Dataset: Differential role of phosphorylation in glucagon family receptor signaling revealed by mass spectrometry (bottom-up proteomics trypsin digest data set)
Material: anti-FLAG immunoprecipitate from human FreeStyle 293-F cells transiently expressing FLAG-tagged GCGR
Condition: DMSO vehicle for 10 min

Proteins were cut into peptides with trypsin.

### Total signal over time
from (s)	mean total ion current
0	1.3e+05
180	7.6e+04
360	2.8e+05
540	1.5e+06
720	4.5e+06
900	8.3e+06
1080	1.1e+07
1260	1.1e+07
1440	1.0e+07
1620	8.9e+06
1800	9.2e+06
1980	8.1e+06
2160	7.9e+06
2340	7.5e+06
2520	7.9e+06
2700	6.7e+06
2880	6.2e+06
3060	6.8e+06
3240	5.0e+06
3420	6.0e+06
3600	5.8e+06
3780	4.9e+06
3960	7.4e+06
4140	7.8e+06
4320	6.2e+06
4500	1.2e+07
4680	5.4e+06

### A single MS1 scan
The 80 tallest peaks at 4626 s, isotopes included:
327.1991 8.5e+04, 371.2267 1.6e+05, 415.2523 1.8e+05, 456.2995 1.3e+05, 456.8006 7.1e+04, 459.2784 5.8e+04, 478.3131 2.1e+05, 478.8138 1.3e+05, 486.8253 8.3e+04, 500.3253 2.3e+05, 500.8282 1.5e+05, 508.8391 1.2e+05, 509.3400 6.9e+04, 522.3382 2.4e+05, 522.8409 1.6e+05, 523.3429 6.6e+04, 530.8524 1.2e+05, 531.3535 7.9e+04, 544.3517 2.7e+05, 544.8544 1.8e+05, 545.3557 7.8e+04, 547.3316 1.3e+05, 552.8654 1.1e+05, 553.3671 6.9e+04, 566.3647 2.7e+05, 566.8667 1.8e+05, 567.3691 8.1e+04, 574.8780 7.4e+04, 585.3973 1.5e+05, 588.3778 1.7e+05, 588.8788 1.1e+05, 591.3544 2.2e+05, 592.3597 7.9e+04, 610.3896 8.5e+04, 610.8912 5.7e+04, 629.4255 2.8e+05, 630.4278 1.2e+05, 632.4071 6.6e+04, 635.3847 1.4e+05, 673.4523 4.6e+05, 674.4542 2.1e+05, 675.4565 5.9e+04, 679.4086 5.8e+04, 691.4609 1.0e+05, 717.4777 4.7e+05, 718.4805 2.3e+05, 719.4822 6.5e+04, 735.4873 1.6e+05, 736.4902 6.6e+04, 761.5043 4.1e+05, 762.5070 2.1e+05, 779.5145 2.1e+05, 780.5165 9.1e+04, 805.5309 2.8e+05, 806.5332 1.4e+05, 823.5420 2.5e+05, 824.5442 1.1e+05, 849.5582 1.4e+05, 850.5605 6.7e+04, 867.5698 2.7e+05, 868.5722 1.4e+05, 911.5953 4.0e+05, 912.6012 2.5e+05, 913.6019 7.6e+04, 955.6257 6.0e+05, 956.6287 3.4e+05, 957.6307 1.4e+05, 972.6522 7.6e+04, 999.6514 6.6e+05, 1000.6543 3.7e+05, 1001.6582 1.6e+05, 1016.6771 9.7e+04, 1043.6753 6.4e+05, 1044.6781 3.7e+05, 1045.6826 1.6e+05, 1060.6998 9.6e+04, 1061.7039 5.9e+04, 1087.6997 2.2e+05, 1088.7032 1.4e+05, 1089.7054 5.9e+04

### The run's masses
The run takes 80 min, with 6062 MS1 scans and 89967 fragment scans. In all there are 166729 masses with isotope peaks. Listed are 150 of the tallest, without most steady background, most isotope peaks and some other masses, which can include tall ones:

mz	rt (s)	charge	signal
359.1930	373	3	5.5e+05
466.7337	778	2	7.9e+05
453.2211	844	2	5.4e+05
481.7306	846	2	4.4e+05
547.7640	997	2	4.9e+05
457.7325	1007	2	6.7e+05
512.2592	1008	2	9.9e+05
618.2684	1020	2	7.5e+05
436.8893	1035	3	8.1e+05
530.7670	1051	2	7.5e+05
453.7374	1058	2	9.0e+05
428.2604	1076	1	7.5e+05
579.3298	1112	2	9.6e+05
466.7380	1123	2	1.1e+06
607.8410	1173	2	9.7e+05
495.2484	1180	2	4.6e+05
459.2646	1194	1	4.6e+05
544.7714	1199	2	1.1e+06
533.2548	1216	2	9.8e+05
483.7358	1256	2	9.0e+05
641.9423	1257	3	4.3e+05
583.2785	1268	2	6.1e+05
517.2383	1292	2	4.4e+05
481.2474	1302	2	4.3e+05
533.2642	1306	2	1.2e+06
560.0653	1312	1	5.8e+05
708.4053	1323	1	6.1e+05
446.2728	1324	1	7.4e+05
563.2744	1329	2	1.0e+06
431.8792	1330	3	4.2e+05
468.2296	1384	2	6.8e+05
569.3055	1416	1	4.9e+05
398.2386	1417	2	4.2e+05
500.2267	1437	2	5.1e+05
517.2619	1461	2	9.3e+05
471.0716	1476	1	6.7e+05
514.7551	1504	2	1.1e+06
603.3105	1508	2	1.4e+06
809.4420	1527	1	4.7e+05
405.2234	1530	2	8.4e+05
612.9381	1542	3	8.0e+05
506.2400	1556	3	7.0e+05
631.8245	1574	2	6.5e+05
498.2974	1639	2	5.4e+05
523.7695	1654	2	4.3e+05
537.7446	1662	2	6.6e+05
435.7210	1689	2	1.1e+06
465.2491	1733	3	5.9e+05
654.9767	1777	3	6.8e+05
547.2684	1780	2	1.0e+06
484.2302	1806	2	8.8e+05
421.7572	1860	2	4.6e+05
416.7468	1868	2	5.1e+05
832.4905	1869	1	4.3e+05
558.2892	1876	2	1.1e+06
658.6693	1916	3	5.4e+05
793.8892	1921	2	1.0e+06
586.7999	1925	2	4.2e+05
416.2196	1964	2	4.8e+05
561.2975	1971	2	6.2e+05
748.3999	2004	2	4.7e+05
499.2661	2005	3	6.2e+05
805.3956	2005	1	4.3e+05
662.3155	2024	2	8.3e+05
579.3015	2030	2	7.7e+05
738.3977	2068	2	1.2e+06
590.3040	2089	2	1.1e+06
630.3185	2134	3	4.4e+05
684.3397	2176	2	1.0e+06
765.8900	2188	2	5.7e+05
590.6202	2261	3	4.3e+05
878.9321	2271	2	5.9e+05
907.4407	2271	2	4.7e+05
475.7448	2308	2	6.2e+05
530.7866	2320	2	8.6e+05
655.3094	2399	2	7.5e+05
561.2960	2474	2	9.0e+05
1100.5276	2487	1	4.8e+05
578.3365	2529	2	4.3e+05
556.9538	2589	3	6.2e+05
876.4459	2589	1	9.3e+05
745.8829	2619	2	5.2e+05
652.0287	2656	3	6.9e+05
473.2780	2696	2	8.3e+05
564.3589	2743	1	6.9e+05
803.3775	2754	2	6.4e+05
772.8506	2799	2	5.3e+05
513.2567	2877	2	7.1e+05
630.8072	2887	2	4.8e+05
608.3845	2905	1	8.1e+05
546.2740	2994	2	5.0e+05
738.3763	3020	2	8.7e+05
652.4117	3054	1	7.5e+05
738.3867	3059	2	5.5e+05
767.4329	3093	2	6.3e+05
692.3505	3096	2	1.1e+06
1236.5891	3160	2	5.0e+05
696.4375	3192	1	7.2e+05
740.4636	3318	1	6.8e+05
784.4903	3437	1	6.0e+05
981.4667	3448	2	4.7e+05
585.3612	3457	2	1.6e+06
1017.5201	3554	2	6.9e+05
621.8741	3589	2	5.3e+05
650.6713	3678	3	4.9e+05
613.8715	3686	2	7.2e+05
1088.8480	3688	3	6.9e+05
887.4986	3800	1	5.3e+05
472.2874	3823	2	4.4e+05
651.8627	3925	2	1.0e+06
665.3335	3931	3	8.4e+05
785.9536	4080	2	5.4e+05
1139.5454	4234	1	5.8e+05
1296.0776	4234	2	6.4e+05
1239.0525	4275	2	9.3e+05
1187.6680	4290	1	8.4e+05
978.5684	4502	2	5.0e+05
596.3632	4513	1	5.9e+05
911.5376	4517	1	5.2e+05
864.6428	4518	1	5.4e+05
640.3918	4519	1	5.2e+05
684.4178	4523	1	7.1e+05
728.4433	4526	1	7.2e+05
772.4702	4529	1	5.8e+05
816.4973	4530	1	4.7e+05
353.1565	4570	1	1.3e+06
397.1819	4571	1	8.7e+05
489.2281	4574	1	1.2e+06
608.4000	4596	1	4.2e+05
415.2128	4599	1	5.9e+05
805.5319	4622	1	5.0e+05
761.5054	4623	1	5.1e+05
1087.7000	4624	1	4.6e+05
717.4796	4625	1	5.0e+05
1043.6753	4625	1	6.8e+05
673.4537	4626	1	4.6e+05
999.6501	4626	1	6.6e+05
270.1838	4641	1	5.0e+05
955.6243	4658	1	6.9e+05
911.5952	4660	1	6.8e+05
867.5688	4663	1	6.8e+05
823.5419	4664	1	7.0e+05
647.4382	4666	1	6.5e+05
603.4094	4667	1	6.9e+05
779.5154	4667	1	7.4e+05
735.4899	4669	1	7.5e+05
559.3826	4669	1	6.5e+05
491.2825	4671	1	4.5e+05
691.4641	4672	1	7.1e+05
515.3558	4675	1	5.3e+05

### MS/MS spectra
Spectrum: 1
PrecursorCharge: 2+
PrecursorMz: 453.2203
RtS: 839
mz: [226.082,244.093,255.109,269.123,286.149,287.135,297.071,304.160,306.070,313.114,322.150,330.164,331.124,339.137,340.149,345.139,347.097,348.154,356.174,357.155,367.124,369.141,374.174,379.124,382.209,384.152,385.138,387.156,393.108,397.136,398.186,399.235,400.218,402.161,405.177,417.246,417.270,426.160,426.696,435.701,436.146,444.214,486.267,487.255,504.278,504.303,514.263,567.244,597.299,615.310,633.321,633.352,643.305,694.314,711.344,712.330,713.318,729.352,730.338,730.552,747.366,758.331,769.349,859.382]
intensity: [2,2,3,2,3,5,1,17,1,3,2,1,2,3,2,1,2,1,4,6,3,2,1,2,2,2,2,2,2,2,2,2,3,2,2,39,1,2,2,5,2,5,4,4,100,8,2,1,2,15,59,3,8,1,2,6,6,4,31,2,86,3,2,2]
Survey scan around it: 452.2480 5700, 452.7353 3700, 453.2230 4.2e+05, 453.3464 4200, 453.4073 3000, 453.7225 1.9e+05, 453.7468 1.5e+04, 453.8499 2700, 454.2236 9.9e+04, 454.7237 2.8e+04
Fragment matches:
- 304.160: y2+ +ER
- 417.246: y3+ +L
- 504.278: y4+ +S
- 633.321: y5+ +E
- 747.366: y6+ +N
- 402.161: b4+
- 286.149: y2-H2O+
- 287.135: y2-NH3+
- 399.235: y3-H2O+
- 400.218: y3-NH3+
- 486.267: y4-H2O+
- 487.255: y4-NH3+
- 615.310: y5-H2O+
- 729.352: y6-H2O+
- 730.338: y6-NH3+
- 255.109: b3-H2O+
- 384.152: b4-H2O+
- 385.138: b4-NH3+
- 713.318: b7-H2O+
- 444.214: prec-H2O++
- 226.082: NE-H2O internal
- 244.093: NE internal
- 313.114: NES-H2O internal
- 330.164: ESL internal
- 331.124: NES internal
- 345.139: TNE internal
Rank 1: GTNESLER
Certainty: very high
Alternatives: none
Protein: Vimentin (VIM, P08670) (or a close relative)

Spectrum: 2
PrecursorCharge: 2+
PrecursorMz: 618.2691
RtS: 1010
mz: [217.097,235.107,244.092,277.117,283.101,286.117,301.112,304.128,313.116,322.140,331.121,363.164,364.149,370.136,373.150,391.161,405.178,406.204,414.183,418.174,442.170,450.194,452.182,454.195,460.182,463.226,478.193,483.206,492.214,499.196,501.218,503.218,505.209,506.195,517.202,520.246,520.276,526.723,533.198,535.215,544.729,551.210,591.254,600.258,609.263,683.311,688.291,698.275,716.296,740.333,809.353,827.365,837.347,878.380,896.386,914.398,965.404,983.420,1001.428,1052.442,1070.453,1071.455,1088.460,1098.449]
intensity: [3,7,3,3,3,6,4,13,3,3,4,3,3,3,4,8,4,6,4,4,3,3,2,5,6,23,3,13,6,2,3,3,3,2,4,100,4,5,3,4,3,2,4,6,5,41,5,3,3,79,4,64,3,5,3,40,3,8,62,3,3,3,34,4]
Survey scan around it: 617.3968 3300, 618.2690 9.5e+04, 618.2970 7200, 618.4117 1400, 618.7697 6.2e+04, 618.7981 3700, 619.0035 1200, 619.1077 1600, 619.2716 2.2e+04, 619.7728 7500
Fragment matches:
- 406.204: y4+
- 463.226: y5+ +G
- 520.246: y6+ +G
- 683.311: y7+ +Y
- 740.333: y8+ +G
- 827.365: y9+ +S
- 414.183: y9++
- 914.398: y10+ +S
- 1001.428: y11+ +S
- 501.218: y11++
- 1088.460: y12+ +S
- 544.729: y12++
- 235.107: b2+ +FS
- 322.140: b3+ +S
- 716.296: b7+
- 503.218: y6-NH3+
- 809.353: y9-H2O+
- 405.178: y9-H2O++
- 896.386: y10-H2O+
- 983.420: y11-H2O+
- 492.214: y11-H2O++
- 1070.453: y12-H2O+
- 217.097: b2-H2O+
- 304.128: b3-H2O+
- 391.161: b4-H2O+
- 478.193: b5-H2O+
- 535.215: b6-H2O+
- 698.275: b7-H2O+
- 688.291: a7+
- 609.263: prec-H2O++
- 1071.455: y12-H2O+ isotope
Rank 1: FSSSSGYGGGSSR
Certainty: very high
Alternatives: none
Protein: Keratin, type I cytoskeletal 9 (KRT9, P35527) (or a close relative), a common contaminant

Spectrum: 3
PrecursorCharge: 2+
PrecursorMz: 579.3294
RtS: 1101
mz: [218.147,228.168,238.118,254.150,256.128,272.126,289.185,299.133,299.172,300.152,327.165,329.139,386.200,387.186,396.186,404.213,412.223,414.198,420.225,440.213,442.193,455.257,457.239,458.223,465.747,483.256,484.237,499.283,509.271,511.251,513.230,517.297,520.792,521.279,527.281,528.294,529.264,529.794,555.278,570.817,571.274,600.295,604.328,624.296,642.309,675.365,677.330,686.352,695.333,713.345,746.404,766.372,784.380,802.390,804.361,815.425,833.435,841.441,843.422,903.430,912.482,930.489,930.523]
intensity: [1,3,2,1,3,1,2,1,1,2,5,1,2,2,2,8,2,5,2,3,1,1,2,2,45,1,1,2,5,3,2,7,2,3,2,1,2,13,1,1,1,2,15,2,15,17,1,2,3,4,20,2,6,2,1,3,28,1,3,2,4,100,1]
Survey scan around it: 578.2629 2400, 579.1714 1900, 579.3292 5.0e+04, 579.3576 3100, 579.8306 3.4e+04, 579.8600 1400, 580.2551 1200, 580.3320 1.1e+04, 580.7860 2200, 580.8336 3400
Fragment matches:
- 218.147: y2+ +AK
- 289.185: y3+ +A
- 404.213: y4+ +D
- 517.297: y5+ +I
- 604.328: y6+ +S
- 675.365: y7+ +A
- 746.404: y8+ +A
- 833.435: y9+ +S
- 930.489: y10+ +P
- 465.747: y10++
- 529.794: y11++ +K
- 228.168: b2+ +VK
- 386.200: y4-H2O+
- 387.186: y4-NH3+
- 499.283: y5-H2O+
- 815.425: y9-H2O+
- 912.482: y10-H2O+
- 520.792: y11-H2O++
- 521.279: y11-NH3++
- 570.817: prec-NH3++
- 238.118: PSA-H2O internal
- 256.128: PSA internal
- 300.152: IDA internal
- 327.165: PSAA internal
- 414.198: PSAAS internal
- 527.281: PSAASI internal
Rank 1: VKPSAASIDAAK
Certainty: very high
Alternatives: none
Protein: Streptavidin (P22629, Streptomyces avidinii), a common contaminant

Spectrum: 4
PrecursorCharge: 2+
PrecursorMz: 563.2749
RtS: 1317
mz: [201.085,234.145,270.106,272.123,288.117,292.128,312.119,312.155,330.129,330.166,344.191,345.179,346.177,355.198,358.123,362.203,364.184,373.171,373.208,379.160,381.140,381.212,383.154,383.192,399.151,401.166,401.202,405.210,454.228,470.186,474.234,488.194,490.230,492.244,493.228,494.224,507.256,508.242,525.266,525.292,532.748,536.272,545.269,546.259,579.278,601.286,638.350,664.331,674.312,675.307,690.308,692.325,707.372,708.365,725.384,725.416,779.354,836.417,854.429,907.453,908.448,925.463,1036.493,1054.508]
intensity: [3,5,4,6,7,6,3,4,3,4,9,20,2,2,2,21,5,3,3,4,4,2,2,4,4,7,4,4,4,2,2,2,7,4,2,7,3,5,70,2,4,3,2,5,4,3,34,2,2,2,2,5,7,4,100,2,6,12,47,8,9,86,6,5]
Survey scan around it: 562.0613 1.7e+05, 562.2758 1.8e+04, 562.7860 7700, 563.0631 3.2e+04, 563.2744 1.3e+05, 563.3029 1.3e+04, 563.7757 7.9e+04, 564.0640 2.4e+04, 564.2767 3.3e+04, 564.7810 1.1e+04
Fragment matches:
- 234.145: y2+ +SK
- 362.203: y3+ +Q
- 525.266: y4+ +Y
- 638.350: y5+ +L
- 725.384: y6+ +S
- 854.429: y7+ +E
- 925.463: y8+ +A
- 1054.508: y9+ +E
- 201.085: b2+ +AE
- 272.123: b3+ +A
- 401.166: b4+ +E
- 488.194: b5+ +S
- 601.286: b6+ +L
- 344.191: y3-H2O+
- 345.179: y3-NH3+
- 507.256: y4-H2O+
- 508.242: y4-NH3+
- 707.372: y6-H2O+
- 708.365: y6-NH3+
- 836.417: y7-H2O+
- 907.453: y8-H2O+
- 908.448: y8-NH3+
- 454.228: y8-H2O++
- 1036.493: y9-H2O+
- 383.154: b4-H2O+
- 470.186: b5-H2O+
- 373.171: a4+
- 270.106: AES-H2O internal
- 288.117: AES internal
- 292.128: YQ internal
- 312.119: EAE-H2O internal
- 312.155: ESL-H2O internal
- 330.129: EAE internal
- 330.166: ESL internal
- 346.177: SLY-H2O internal
- 364.184: SLY internal
- 379.160: YQS internal
- 401.202: AESL internal
- 405.210: LYQ internal
- 492.244: SLYQ internal
- 493.228: ESLY internal
Rank 1: AEAESLYQSK
Certainty: very high
Alternatives: none
Protein: Keratin, type II cytoskeletal 1 (KRT1, P04264) (or a close relative), a common contaminant

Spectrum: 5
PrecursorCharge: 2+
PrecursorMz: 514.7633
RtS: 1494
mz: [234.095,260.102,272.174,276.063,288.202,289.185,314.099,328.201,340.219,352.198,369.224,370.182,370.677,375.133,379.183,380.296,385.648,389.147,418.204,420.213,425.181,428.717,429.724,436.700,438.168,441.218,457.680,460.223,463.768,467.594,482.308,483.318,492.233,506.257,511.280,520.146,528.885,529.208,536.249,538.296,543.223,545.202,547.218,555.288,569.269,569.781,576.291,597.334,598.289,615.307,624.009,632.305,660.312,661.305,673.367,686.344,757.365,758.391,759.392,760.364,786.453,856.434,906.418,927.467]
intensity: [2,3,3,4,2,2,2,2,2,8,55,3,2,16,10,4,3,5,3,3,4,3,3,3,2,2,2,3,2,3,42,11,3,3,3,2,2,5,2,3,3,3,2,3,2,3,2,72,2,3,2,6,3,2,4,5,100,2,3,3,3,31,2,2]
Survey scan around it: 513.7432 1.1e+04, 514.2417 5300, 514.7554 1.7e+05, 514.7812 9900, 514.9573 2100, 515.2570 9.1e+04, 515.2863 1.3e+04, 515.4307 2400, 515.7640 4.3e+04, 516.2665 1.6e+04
Fragment matches:
- 272.174: y2+ +PR
- 369.224: y3+ +P
- 482.308: y4+ +I
- 597.334: y5+ +D
- 379.183: y6++ +C[Carbamidomethyl]
- 856.434: y7+ +V
- 428.717: y7++
- 927.467: y8+ +A
- 547.218: b5+
- 660.312: b6+ +I
- 757.365: b7+ +P
- 352.198: y3-NH3+
- 370.182: y6-H2O++
- 370.677: y6-NH3++
- 420.213: y7-NH3++
- 529.208: b5-H2O+
- 632.305: a6+
- 506.257: prec-NH3++
- 276.063: C[Carbamidomethyl]D internal
- 375.133: VC[Carbamidomethyl]D internal
- 389.147: C[Carbamidomethyl]DI internal
Rank 1: TAVC[Carbamidomethyl]DIPPR
Certainty: very high
Alternatives: none
Protein: Tubulin beta chain (TUBB, P07437) (or a close relative)

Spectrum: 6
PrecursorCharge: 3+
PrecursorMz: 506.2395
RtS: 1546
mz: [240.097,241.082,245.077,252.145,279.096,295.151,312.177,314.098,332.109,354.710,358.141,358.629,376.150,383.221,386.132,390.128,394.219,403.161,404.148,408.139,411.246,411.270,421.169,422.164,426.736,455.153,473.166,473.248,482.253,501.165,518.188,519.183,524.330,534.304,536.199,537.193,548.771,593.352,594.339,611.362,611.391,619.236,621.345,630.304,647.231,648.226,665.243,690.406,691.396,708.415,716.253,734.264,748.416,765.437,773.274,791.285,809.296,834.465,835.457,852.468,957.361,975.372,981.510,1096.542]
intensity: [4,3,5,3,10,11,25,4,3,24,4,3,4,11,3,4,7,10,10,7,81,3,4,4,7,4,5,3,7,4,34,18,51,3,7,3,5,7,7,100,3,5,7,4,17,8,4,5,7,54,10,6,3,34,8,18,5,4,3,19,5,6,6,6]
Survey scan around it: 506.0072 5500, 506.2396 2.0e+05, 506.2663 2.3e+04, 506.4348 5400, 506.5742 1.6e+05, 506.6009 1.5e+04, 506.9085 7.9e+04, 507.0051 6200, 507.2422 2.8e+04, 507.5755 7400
Fragment matches:
- 312.177: y2+ +HR
- 411.246: y3+ +V
- 524.330: y4+ +I
- 611.362: y5+ +S
- 708.415: y6+ +P
- 354.710: y6++
- 765.437: y7+ +G
- 383.221: y7++
- 852.468: y8+ +S
- 426.736: y8++
- 981.510: y9+ +E
- 1096.542: y10+ +D
- 548.771: y10++
- 630.304: y11++ +Y
- 421.169: b3+ +QEY
- 536.199: b4+ +D
- 665.243: b5+ +E
- 809.296: b7+ +SG
- 295.151: y2-NH3+
- 394.219: y3-NH3+
- 593.352: y5-H2O+
- 594.339: y5-NH3+
- 690.406: y6-H2O+
- 748.416: y7-NH3+
- 834.465: y8-H2O+
- 482.253: y9-H2O++
- 240.097: b2-H2O+
- 241.082: b2-NH3+
- 403.161: b3-H2O+
- 404.148: b3-NH3+
- 518.188: b4-H2O+
- 647.231: b5-H2O+
- 734.264: b6-H2O+
- 791.285: b7-H2O+
- 975.372: b9-H2O+
- 245.077: DE internal
- 279.096: YD internal
- 314.098: DES-H2O internal
- 332.109: DES internal
- 390.128: EYD-H2O internal
- 408.139: EYD internal
- 534.304: PSIVH internal
Rank 1: QEYDESGPSIVHR
Certainty: very high
Alternatives: none
Protein: Actin, cytoplasmic 2 (ACTG1, P63261) (or a close relative)

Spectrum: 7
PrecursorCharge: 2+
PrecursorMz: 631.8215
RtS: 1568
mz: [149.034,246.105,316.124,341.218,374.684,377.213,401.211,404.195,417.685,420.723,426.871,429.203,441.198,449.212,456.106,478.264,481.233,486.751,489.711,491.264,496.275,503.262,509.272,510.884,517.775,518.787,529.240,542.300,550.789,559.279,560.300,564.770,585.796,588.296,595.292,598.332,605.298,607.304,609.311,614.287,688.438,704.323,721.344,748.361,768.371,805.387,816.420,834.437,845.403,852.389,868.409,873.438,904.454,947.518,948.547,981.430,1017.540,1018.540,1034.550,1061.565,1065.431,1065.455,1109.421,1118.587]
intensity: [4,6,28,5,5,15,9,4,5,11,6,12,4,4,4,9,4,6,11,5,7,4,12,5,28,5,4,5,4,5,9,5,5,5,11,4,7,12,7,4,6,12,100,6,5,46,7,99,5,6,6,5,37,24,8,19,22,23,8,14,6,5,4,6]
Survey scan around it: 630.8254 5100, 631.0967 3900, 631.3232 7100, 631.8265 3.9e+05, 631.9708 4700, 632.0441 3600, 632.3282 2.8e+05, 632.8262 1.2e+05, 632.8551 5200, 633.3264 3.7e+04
Fragment matches:
- 377.213: y3+ +TTR
- 478.264: y4+ +T
- 607.304: y5+ +E
- 721.344: y6+ +N
- 834.437: y7+ +I
- 947.518: y8+ +I
- 1061.565: y9+ +N
- 588.296: y10++ +N
- 316.124: b3+ +SNN
- 429.203: b4+ +I
- 542.300: b5+ +I
- 704.323: y6-NH3+
- 816.420: y7-H2O+
- 868.409: b8-H2O+
- 401.211: a4+
- 341.218: NII internal
Rank 1: SNNIINETTTR
Certainty: very high
Alternatives: none
Protein: Structural maintenance of chromosomes protein 4 (SMC4, Q9NTJ3)

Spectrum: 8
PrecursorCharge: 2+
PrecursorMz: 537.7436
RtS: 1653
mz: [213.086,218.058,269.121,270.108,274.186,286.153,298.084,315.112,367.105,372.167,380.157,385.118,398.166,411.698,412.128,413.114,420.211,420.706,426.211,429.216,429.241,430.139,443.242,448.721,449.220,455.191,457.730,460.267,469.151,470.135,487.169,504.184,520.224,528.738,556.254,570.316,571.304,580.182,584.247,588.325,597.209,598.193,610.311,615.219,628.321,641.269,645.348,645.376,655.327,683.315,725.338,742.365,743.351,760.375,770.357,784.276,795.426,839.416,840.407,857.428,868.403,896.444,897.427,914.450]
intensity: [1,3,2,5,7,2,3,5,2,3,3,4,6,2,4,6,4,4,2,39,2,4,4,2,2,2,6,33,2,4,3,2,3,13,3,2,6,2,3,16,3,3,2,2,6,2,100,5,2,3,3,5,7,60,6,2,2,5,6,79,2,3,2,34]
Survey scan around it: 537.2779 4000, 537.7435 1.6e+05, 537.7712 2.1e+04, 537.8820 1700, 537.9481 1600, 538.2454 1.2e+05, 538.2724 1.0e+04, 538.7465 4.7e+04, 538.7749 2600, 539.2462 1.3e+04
Fragment matches:
- 274.186: y2+ +VR
- 460.267: y3+ +W
- 588.325: y4+ +Q
- 645.348: y5+ +G
- 760.375: y6+ +D
- 857.428: y7+ +P
- 429.216: y7++
- 914.450: y8+ +G
- 457.730: y8++
- 218.058: b2+ +C[Carbamidomethyl]G
- 315.112: b3+ +P
- 430.139: b4+ +D
- 615.219: b6+ +GQ
- 443.242: y3-NH3+
- 570.316: y4-H2O+
- 571.304: y4-NH3+
- 286.153: y4-NH3++
- 628.321: y5-NH3+
- 742.365: y6-H2O+
- 743.351: y6-NH3+
- 839.416: y7-H2O+
- 840.407: y7-NH3+
- 420.211: y7-H2O++
- 420.706: y7-NH3++
- 896.444: y8-H2O+
- 897.427: y8-NH3+
- 448.721: y8-H2O++
- 412.128: b4-H2O+
- 469.151: b5-H2O+
- 597.209: b6-H2O+
- 598.193: b6-NH3+
- 784.276: b7-NH3+
- 528.738: prec-H2O++
- 213.086: PD internal
- 270.108: GPD internal
- 372.167: GQW internal
- 398.166: PDGQ internal
- 584.247: PDGQW internal
- 683.315: PDGQWV internal
- 449.220: y8-H2O++ isotope
Rank 1: C[Carbamidomethyl]GPDGQWVR
Certainty: very high
Alternatives: none
Protein: Glucagon receptor (GCGR, P47871)

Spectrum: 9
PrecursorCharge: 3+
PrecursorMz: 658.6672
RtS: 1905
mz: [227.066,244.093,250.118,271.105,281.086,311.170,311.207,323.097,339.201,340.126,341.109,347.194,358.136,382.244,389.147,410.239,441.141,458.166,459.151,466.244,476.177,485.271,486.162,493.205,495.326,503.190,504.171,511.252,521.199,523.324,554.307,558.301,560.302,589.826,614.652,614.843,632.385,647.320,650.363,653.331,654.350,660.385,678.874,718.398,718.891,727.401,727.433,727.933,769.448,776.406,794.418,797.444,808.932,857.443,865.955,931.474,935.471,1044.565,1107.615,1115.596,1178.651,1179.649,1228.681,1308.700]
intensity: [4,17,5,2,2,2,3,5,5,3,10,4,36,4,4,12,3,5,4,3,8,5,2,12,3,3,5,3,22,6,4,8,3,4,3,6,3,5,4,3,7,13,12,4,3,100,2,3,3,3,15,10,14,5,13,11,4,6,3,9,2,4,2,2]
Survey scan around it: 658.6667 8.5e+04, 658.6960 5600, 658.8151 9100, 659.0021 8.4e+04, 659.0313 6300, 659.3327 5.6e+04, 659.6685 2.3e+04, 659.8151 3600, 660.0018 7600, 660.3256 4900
Fragment matches:
- 347.194: y3+ +AEK
- 560.302: y5+ +NV
- 794.418: y7+ +HP
- 931.474: y8+ +H
- 466.244: y8++
- 1044.565: y9+ +I
- 1115.596: y10+ +A
- 558.301: y10++
- 1228.681: y11+ +I
- 614.843: y11++
- 650.363: y12++ +A
- 678.874: y13++ +G
- 727.401: y14++ +P
- 808.932: y15++ +Y
- 865.955: y16++ +N
- 244.093: b2+ +DQ
- 358.136: b3+ +N
- 521.199: b4+ +Y
- 776.406: y7-H2O+
- 718.398: y14-H2O++
- 718.891: y14-NH3++
- 857.443: y16-NH3++
- 227.066: b2-NH3+
- 340.126: b3-H2O+
- 341.109: b3-NH3+
- 503.190: b4-H2O+
- 504.171: b4-NH3+
- 493.205: a4+
- 311.170: PNV internal
- 339.201: PGAI internal
- 410.239: PGAIA internal
- 511.252: PNVAE internal
- 523.324: PGAIAI internal
Rank 1: DQNYPGAIAIHHPNVAEK
Certainty: very high
Alternatives: none
Protein: Protease 1 (P15636, Achromobacter lyticus), a common contaminant

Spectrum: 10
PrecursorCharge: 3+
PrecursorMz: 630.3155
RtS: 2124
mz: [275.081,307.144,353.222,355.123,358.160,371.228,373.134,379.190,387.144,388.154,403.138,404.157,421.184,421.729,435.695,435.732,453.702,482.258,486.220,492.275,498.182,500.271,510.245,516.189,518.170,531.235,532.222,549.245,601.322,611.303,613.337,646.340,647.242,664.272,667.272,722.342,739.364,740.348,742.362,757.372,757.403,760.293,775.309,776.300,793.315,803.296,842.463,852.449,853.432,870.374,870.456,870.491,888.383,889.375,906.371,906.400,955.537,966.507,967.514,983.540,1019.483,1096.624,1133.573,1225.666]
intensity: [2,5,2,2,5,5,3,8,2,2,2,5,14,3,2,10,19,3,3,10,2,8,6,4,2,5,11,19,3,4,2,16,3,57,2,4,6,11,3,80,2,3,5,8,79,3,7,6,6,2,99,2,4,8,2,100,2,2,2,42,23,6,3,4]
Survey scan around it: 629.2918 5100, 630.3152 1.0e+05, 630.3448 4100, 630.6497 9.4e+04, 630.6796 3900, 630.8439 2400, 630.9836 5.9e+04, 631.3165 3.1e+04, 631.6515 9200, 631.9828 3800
Fragment matches:
- 307.144: y2+ +C[Carbamidomethyl]K
- 421.184: y3+ +N
- 549.245: y4+ +Q
- 664.272: y5+ +D
- 793.315: y6+ +E
- 906.400: y7+ +L
- 453.702: y7++
- 1019.483: y8+ +I
- 510.245: y8++
- 371.228: b3+ +KLE
- 500.271: b4+ +E
- 757.372: b6+ +EQ
- 379.190: b6++
- 870.456: b7+ +I
- 435.732: b7++
- 983.540: b8+ +I
- 492.275: b8++
- 1096.624: b9+ +L
- 1225.666: b10+ +E
- 613.337: b10++
- 404.157: y3-NH3+
- 531.235: y4-H2O+
- 532.222: y4-NH3+
- 647.242: y5-NH3+
- 775.309: y6-H2O+
- 388.154: y6-H2O++
- 888.383: y7-H2O+
- 889.375: y7-NH3+
- 353.222: b3-H2O+
- 482.258: b4-H2O+
- 611.303: b5-H2O+
- 739.364: b6-H2O+
- 740.348: b6-NH3+
- 852.449: b7-H2O+
- 853.432: b7-NH3+
- 966.507: b8-NH3+
- 842.463: a7+
- 275.081: NC[Carbamidomethyl] internal
- 355.123: EDQ-H2O internal
- 358.160: LED internal
- 373.134: EDQ internal
- 403.138: QNC[Carbamidomethyl] internal
- 486.220: LEDQ internal
- 967.514: b8-NH3+ isotope
Rank 1: KLEEEQIILEDQNC[Carbamidomethyl]K
Certainty: very high
Alternatives: none
Protein: Myosin-9 (MYH9, P35579)

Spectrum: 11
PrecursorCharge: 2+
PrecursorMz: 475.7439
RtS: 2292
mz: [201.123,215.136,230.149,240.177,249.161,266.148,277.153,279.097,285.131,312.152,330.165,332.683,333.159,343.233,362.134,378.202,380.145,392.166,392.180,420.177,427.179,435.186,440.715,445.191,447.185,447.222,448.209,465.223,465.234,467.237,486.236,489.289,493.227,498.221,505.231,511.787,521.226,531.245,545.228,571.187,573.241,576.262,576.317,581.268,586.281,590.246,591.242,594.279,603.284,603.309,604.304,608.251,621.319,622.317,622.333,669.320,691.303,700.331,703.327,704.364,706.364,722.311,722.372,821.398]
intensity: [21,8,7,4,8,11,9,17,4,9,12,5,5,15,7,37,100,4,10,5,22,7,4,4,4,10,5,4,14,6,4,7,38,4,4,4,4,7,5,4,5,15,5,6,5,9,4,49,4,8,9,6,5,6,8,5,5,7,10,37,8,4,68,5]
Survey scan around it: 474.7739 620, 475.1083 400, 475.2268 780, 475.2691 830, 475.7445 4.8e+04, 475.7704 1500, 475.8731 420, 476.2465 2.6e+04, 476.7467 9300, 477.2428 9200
Fragment matches:
- 621.319: y5+
- 722.372: y6+ +T
- 330.165: b3+ +EVT
- 590.246: b5+ +ME
- 703.327: b6+ +L
- 230.149: y2-H2O+
- 343.233: y3-H2O+
- 603.309: y5-H2O+
- 604.304: y5-NH3+
- 704.364: y6-H2O+
- 312.152: b3-H2O+
- 201.123: a2+
- 467.237: prec-NH3++
- 362.134: TME internal
Rank 1: EVTMELTK
Certainty: high
Alternatives: none
Protein: Protein tweety homolog 2 (TTYH2, Q9BSA4)

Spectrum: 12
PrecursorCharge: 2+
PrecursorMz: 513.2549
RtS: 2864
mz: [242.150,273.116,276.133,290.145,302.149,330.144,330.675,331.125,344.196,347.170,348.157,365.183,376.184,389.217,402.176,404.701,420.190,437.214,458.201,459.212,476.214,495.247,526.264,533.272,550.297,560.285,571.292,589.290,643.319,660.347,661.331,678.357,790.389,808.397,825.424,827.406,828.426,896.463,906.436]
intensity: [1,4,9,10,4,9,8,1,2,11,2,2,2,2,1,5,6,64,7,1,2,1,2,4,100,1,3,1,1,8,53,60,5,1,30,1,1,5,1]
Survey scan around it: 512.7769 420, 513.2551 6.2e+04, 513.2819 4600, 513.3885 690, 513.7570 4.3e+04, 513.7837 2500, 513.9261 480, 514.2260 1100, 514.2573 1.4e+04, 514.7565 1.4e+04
Fragment matches:
- 290.145: y2+ +DR
- 437.214: y3+ +F
- 550.297: y4+ +L
- 678.357: y5+ +Q
- 825.424: y6+ +F
- 896.463: y7+ +A
- 348.157: b3+ +EAF
- 476.214: b4+ +Q
- 273.116: y2-NH3+
- 420.190: y3-NH3+
- 533.272: y4-NH3+
- 660.347: y5-H2O+
- 661.331: y5-NH3+
- 330.675: y5-H2O++
- 808.397: y6-NH3+
- 404.701: y6-NH3++
- 330.144: b3-H2O+
- 458.201: b4-H2O+
- 571.292: b5-H2O+
- 242.150: QL internal
- 276.133: FQ internal
- 347.170: AFQ internal
- 376.184: LFD internal
- 389.217: FQL internal
Rank 1: EAFQLFDR
Certainty: very high
Alternatives: none
Protein: Myosin light polypeptide 6 (MYL6, P60660)

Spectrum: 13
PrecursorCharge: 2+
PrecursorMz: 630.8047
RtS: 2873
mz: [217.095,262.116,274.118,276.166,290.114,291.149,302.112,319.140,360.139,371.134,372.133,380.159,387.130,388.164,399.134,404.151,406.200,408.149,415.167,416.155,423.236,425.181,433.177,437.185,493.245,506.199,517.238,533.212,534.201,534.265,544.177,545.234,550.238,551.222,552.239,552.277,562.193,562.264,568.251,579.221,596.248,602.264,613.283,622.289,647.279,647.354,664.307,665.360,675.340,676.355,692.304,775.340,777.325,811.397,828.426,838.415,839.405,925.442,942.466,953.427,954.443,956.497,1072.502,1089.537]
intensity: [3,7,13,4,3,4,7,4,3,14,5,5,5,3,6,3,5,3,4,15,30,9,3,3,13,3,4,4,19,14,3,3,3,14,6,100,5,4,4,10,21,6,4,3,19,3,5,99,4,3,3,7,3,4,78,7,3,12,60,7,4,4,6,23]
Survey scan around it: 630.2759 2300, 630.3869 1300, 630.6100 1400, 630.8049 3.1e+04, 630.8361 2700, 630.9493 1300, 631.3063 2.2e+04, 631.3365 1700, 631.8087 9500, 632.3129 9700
Fragment matches:
- 276.166: y2+ +TR
- 423.236: y3+ +F
- 552.277: y4+ +E
- 665.360: y5+ +I
- 828.426: y6+ +Y
- 942.466: y7+ +N
- 1089.537: y8+ +F
- 319.140: b3+ +GNF
- 596.248: b5+ +NY
- 534.265: y4-H2O+
- 647.354: y5-H2O+
- 811.397: y6-NH3+
- 406.200: y6-NH3++
- 925.442: y7-NH3+
- 1072.502: y8-NH3+
- 302.112: b3-NH3+
- 415.167: b4-H2O+
- 416.155: b4-NH3+
- 579.221: b5-NH3+
- 692.304: b6-NH3+
- 291.149: a3+
- 568.251: a5+
- 622.289: prec-NH3++
- 262.116: NF internal
- 425.181: FNY internal
Rank 1: GNFNYIEFTR
Certainty: very high
Alternatives: none
Protein: Myosin regulatory light chain 12A (MYL12A, P19105) (or a close relative)

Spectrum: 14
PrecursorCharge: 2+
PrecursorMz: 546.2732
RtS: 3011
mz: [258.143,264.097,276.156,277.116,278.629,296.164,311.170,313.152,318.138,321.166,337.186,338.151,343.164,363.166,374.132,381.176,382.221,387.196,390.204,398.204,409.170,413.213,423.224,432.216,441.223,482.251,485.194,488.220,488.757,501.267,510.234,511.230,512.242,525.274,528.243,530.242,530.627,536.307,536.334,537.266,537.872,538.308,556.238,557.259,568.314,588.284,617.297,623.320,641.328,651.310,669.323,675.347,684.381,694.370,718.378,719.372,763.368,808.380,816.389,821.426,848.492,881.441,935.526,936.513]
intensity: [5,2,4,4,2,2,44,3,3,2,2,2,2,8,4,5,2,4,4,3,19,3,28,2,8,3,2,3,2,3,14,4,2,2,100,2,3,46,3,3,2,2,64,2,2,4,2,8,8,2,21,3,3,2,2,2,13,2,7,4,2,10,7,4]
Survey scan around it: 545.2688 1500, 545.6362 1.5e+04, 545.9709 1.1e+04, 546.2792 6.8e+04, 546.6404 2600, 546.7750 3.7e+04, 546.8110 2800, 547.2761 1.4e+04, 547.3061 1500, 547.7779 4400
Fragment matches:
- 276.156: y2+ +EK
- 423.224: y3+ +F
- 536.307: y4+ +L
- 556.238: b5+
- 669.323: b6+ +L
- 816.389: b7+ +F
- 258.143: y2-H2O+
- 651.310: b6-H2O+
- 528.243: a5+
- 641.328: a6+
- 537.266: prec-H2O++
- 390.204: LFE internal
Rank 1: SPEQNLFEK
Certainty: moderate
Alternatives: none
Protein: Pannexin-2 (PANX2, Q96RD6), if the peptide is right

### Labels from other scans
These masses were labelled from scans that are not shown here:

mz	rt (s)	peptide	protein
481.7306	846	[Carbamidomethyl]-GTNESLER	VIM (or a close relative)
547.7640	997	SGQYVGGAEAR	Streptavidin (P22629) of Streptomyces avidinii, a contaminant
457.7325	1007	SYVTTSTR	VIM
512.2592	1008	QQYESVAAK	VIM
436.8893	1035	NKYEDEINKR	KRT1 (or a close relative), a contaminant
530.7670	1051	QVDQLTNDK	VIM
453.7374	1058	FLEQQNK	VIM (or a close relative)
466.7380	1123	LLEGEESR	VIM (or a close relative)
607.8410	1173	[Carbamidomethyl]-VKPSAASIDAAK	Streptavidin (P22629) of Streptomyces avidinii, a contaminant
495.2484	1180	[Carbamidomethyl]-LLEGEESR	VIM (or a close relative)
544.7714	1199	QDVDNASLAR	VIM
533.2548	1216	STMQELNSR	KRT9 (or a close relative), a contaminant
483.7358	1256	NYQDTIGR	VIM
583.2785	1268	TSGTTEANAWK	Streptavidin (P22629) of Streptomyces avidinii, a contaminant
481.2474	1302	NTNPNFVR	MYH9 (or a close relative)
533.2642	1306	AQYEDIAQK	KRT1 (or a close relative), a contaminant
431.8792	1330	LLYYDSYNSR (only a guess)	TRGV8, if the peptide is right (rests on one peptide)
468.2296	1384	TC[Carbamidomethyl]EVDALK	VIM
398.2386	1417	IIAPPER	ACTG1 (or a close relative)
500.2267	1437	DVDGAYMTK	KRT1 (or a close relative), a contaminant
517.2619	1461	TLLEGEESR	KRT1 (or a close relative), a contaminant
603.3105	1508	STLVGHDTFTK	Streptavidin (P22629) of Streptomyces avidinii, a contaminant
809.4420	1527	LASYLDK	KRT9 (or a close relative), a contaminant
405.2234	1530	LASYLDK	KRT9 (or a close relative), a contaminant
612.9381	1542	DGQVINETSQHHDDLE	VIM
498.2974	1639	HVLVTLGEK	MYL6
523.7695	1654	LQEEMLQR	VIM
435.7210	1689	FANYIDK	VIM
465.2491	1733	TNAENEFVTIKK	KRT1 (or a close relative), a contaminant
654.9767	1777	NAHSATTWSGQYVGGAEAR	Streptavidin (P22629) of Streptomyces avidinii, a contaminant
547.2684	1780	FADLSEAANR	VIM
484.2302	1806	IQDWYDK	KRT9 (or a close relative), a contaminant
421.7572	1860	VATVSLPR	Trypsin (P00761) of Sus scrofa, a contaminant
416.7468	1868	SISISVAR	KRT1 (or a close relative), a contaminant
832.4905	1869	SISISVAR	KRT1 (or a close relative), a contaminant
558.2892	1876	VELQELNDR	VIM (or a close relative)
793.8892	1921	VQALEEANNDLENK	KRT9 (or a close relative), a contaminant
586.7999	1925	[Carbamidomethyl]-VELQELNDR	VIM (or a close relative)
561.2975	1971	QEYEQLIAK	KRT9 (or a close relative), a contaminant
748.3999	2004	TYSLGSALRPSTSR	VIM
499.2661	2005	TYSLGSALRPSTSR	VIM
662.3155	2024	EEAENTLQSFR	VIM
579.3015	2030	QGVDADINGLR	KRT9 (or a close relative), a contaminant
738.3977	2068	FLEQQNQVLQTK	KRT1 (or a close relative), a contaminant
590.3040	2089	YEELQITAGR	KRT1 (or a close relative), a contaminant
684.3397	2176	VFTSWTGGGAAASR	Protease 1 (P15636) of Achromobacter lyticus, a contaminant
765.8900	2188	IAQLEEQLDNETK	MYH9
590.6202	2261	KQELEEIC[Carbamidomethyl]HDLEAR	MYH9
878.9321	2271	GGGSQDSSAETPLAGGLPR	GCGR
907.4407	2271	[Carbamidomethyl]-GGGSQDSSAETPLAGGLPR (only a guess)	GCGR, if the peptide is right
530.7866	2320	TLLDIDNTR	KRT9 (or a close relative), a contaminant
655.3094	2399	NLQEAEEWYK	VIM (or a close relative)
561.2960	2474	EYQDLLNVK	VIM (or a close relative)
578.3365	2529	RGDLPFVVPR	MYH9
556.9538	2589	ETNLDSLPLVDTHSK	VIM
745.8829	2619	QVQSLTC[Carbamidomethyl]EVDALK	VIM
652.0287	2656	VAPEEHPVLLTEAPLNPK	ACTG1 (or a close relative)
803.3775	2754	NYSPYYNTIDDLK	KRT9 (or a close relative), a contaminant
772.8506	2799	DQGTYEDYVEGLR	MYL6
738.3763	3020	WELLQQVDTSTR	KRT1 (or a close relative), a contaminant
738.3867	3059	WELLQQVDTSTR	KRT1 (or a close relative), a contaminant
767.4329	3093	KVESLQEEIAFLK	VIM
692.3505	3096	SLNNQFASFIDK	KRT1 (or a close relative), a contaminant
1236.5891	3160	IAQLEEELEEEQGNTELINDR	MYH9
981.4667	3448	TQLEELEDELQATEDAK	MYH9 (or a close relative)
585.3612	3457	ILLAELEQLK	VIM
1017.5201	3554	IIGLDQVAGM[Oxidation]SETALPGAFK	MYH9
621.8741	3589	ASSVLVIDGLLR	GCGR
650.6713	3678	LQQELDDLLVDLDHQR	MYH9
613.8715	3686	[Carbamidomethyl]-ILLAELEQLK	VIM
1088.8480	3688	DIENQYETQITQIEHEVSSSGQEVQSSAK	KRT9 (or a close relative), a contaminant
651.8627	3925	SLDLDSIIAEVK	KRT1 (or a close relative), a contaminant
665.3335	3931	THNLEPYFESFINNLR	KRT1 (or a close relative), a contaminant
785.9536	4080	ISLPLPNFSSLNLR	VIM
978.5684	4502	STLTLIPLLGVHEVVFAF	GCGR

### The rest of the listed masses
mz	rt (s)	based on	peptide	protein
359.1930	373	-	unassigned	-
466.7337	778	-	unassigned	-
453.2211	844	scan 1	GTNESLER	VIM (or a close relative)
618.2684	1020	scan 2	FSSSSGYGGGSSR	KRT9 (or a close relative), a contaminant
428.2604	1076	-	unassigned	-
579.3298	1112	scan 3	VKPSAASIDAAK	Streptavidin (P22629) of Streptomyces avidinii, a contaminant
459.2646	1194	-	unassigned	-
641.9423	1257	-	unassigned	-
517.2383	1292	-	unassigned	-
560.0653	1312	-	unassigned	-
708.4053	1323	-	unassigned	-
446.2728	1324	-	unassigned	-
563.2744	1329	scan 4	AEAESLYQSK	KRT1 (or a close relative), a contaminant
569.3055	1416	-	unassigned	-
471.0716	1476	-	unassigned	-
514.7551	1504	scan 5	TAVC[Carbamidomethyl]DIPPR	TUBB (or a close relative)
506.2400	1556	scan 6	QEYDESGPSIVHR	ACTG1 (or a close relative)
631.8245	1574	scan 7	SNNIINETTTR	SMC4
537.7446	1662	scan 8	C[Carbamidomethyl]GPDGQWVR	GCGR
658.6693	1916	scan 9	DQNYPGAIAIHHPNVAEK	Protease 1 (P15636) of Achromobacter lyticus, a contaminant
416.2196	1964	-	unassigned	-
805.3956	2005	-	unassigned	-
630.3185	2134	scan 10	KLEEEQIILEDQNC[Carbamidomethyl]K	MYH9
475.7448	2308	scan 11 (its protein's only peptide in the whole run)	EVTMELTK	TTYH2 (rests on one peptide)
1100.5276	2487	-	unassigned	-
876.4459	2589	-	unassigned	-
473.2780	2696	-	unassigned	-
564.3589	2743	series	probably a PEG-type polymer or detergent, in a series with steps of C2H4O	-
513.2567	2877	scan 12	EAFQLFDR	MYL6
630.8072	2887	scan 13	GNFNYIEFTR	MYL12A (or a close relative)
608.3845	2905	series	probably a PEG-type polymer or detergent, in a series with steps of C2H4O	-
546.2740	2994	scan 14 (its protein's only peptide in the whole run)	SPEQNLFEK (uncertain)	PANX2, if the peptide is right (rests on one peptide)
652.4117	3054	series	probably a PEG-type polymer or detergent, in a series with steps of C2H4O	-
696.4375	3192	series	probably a PEG-type polymer or detergent, in a series with steps of C2H4O	-
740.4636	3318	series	probably a PEG-type polymer or detergent, in a series with steps of C2H4O	-
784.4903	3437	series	probably a PEG-type polymer or detergent, in a series with steps of C2H4O	-
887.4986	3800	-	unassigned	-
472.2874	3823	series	probably a PEG-type polymer or detergent, in a series with steps of C2H4O	-
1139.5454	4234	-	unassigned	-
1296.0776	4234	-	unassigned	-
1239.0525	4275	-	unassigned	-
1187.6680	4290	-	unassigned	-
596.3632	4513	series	probably a PEG-type polymer or detergent, in a series with steps of C2H4O	-
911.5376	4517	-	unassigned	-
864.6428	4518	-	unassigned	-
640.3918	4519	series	probably a PEG-type polymer or detergent, in a series with steps of C2H4O	-
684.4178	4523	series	probably a PEG-type polymer or detergent, in a series with steps of C2H4O	-
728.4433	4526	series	probably a PEG-type polymer or detergent, in a series with steps of C2H4O	-
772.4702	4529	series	probably a PEG-type polymer or detergent, in a series with steps of C2H4O	-
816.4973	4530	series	probably a PEG-type polymer or detergent, in a series with steps of C2H4O	-
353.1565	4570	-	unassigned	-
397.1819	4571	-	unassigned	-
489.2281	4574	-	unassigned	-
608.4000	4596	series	probably a PEG-type polymer or detergent, in a series with steps of C2H4O	-
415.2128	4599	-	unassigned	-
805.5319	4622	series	probably a PEG-type polymer or detergent, in a series with steps of C2H4O	-
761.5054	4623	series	probably a PEG-type polymer or detergent, in a series with steps of C2H4O	-
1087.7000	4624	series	probably a PEG-type polymer or detergent, in a series with steps of C2H4O	-
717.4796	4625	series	probably a PEG-type polymer or detergent, in a series with steps of C2H4O	-
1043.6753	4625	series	probably a PEG-type polymer or detergent, in a series with steps of C2H4O	-
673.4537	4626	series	probably a PEG-type polymer or detergent, in a series with steps of C2H4O	-
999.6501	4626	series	probably a PEG-type polymer or detergent, in a series with steps of C2H4O	-
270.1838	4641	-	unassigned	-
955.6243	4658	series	probably a PEG-type polymer or detergent, in a series with steps of C2H4O	-
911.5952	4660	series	probably a PEG-type polymer or detergent, in a series with steps of C2H4O	-
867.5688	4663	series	probably a PEG-type polymer or detergent, in a series with steps of C2H4O	-
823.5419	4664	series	probably a PEG-type polymer or detergent, in a series with steps of C2H4O	-
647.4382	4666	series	probably a PEG-type polymer or detergent, in a series with steps of C2H4O	-
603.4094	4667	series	probably a PEG-type polymer or detergent, in a series with steps of C2H4O	-
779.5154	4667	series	probably a PEG-type polymer or detergent, in a series with steps of C2H4O	-
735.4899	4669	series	probably a PEG-type polymer or detergent, in a series with steps of C2H4O	-
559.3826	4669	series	probably a PEG-type polymer or detergent, in a series with steps of C2H4O	-
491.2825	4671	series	probably a PEG-type polymer or detergent, in a series with steps of C2H4O	-
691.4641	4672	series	probably a PEG-type polymer or detergent, in a series with steps of C2H4O	-
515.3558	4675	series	probably a PEG-type polymer or detergent, in a series with steps of C2H4O	-

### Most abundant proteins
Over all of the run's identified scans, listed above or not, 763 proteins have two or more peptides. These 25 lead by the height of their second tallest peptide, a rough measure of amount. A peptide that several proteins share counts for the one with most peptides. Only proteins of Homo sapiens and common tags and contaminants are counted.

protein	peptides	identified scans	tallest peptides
Keratin, type II cytoskeletal 1 (KRT1, P04264), a common contaminant	113	610	1.2e+06 1.2e+06 1.1e+06
Vimentin (VIM, P08670)	114	773	1.6e+06 1.1e+06 1.1e+06
Keratin, type I cytoskeletal 9 (KRT9, P35527), a common contaminant	96	722	1.0e+06 9.8e+05 8.8e+05
Streptavidin (P22629, Streptomyces avidinii), a common contaminant	55	559	1.4e+06 9.7e+05 6.8e+05
Actin, cytoplasmic 2 (ACTG1, P63261)	95	470	1.1e+06 8.1e+05 7.0e+05
Myosin light polypeptide 6 (MYL6, P60660)	27	182	7.8e+05 7.1e+05 5.4e+05
Glucagon receptor (GCGR, P47871)	59	369	6.6e+05 5.9e+05 5.3e+05
Myosin-9 (MYH9, P35579)	287	1809	6.9e+05 5.7e+05 5.0e+05
Protease 1 (P15636, Achromobacter lyticus), a common contaminant	58	376	1.0e+06 5.4e+05 3.8e+05
Myosin regulatory light chain 12A (MYL12A, P19105) (or a close relative)	30	299	5.1e+05 4.8e+05 4.1e+05
Calmodulin-1 (CALM1, P0DP23)	9	42	5.1e+05 3.4e+05 1.6e+05
Tubulin alpha-1B chain (TUBA1B, P68363) (or a close relative)	68	352	3.0e+05 2.9e+05 2.9e+05
Keratin, type I cytoskeletal 16 (KRT16, P08779), a common contaminant	36	134	2.4e+05 2.4e+05 1.6e+05
Hornerin (HRNR, Q86YZ3), a common contaminant	52	211	2.3e+05 2.2e+05 2.0e+05
Myosin-10 (MYH10, P35580)	164	692	5.7e+05 2.1e+05 1.6e+05
Heat shock 70 kDa protein 1A (HSPA1A, P0DMV8)	69	273	4.2e+05 2.0e+05 1.9e+05
Tropomyosin alpha-4 chain (TPM4, P67936)	29	123	2.8e+05 2.0e+05 1.7e+05
Tubulin beta chain (TUBB, P07437)	84	382	1.1e+06 1.9e+05 1.9e+05
Dihydrolipoyllysine-residue acetyltransferase component of pyruvate dehydrogenase complex, mitochondrial (DLAT, P10515)	35	179	2.4e+05 1.9e+05 1.5e+05
Isoform 2 of Tropomyosin alpha-3 chain (TPM3, P06753-2)	18	87	2.1e+05 1.8e+05 1.2e+05
Keratin, type II cytoskeletal 5 (KRT5, P13647), a common contaminant	36	83	2.2e+05 1.8e+05 1.5e+05
Myosin-14 (MYH14, Q7Z406)	72	135	3.8e+05 1.6e+05 2.4e+04
Keratin, type I cytoskeletal 14 (KRT14, P02533), a common contaminant	20	57	1.9e+05 1.6e+05 8.8e+04
Histone H2AX (H2AX, P16104) (or a close relative)	11	42	1.4e+05 1.2e+05 8.0e+04
Desmoplakin (DSP, P15924)	136	279	1.2e+05 1.1e+05 4.4e+04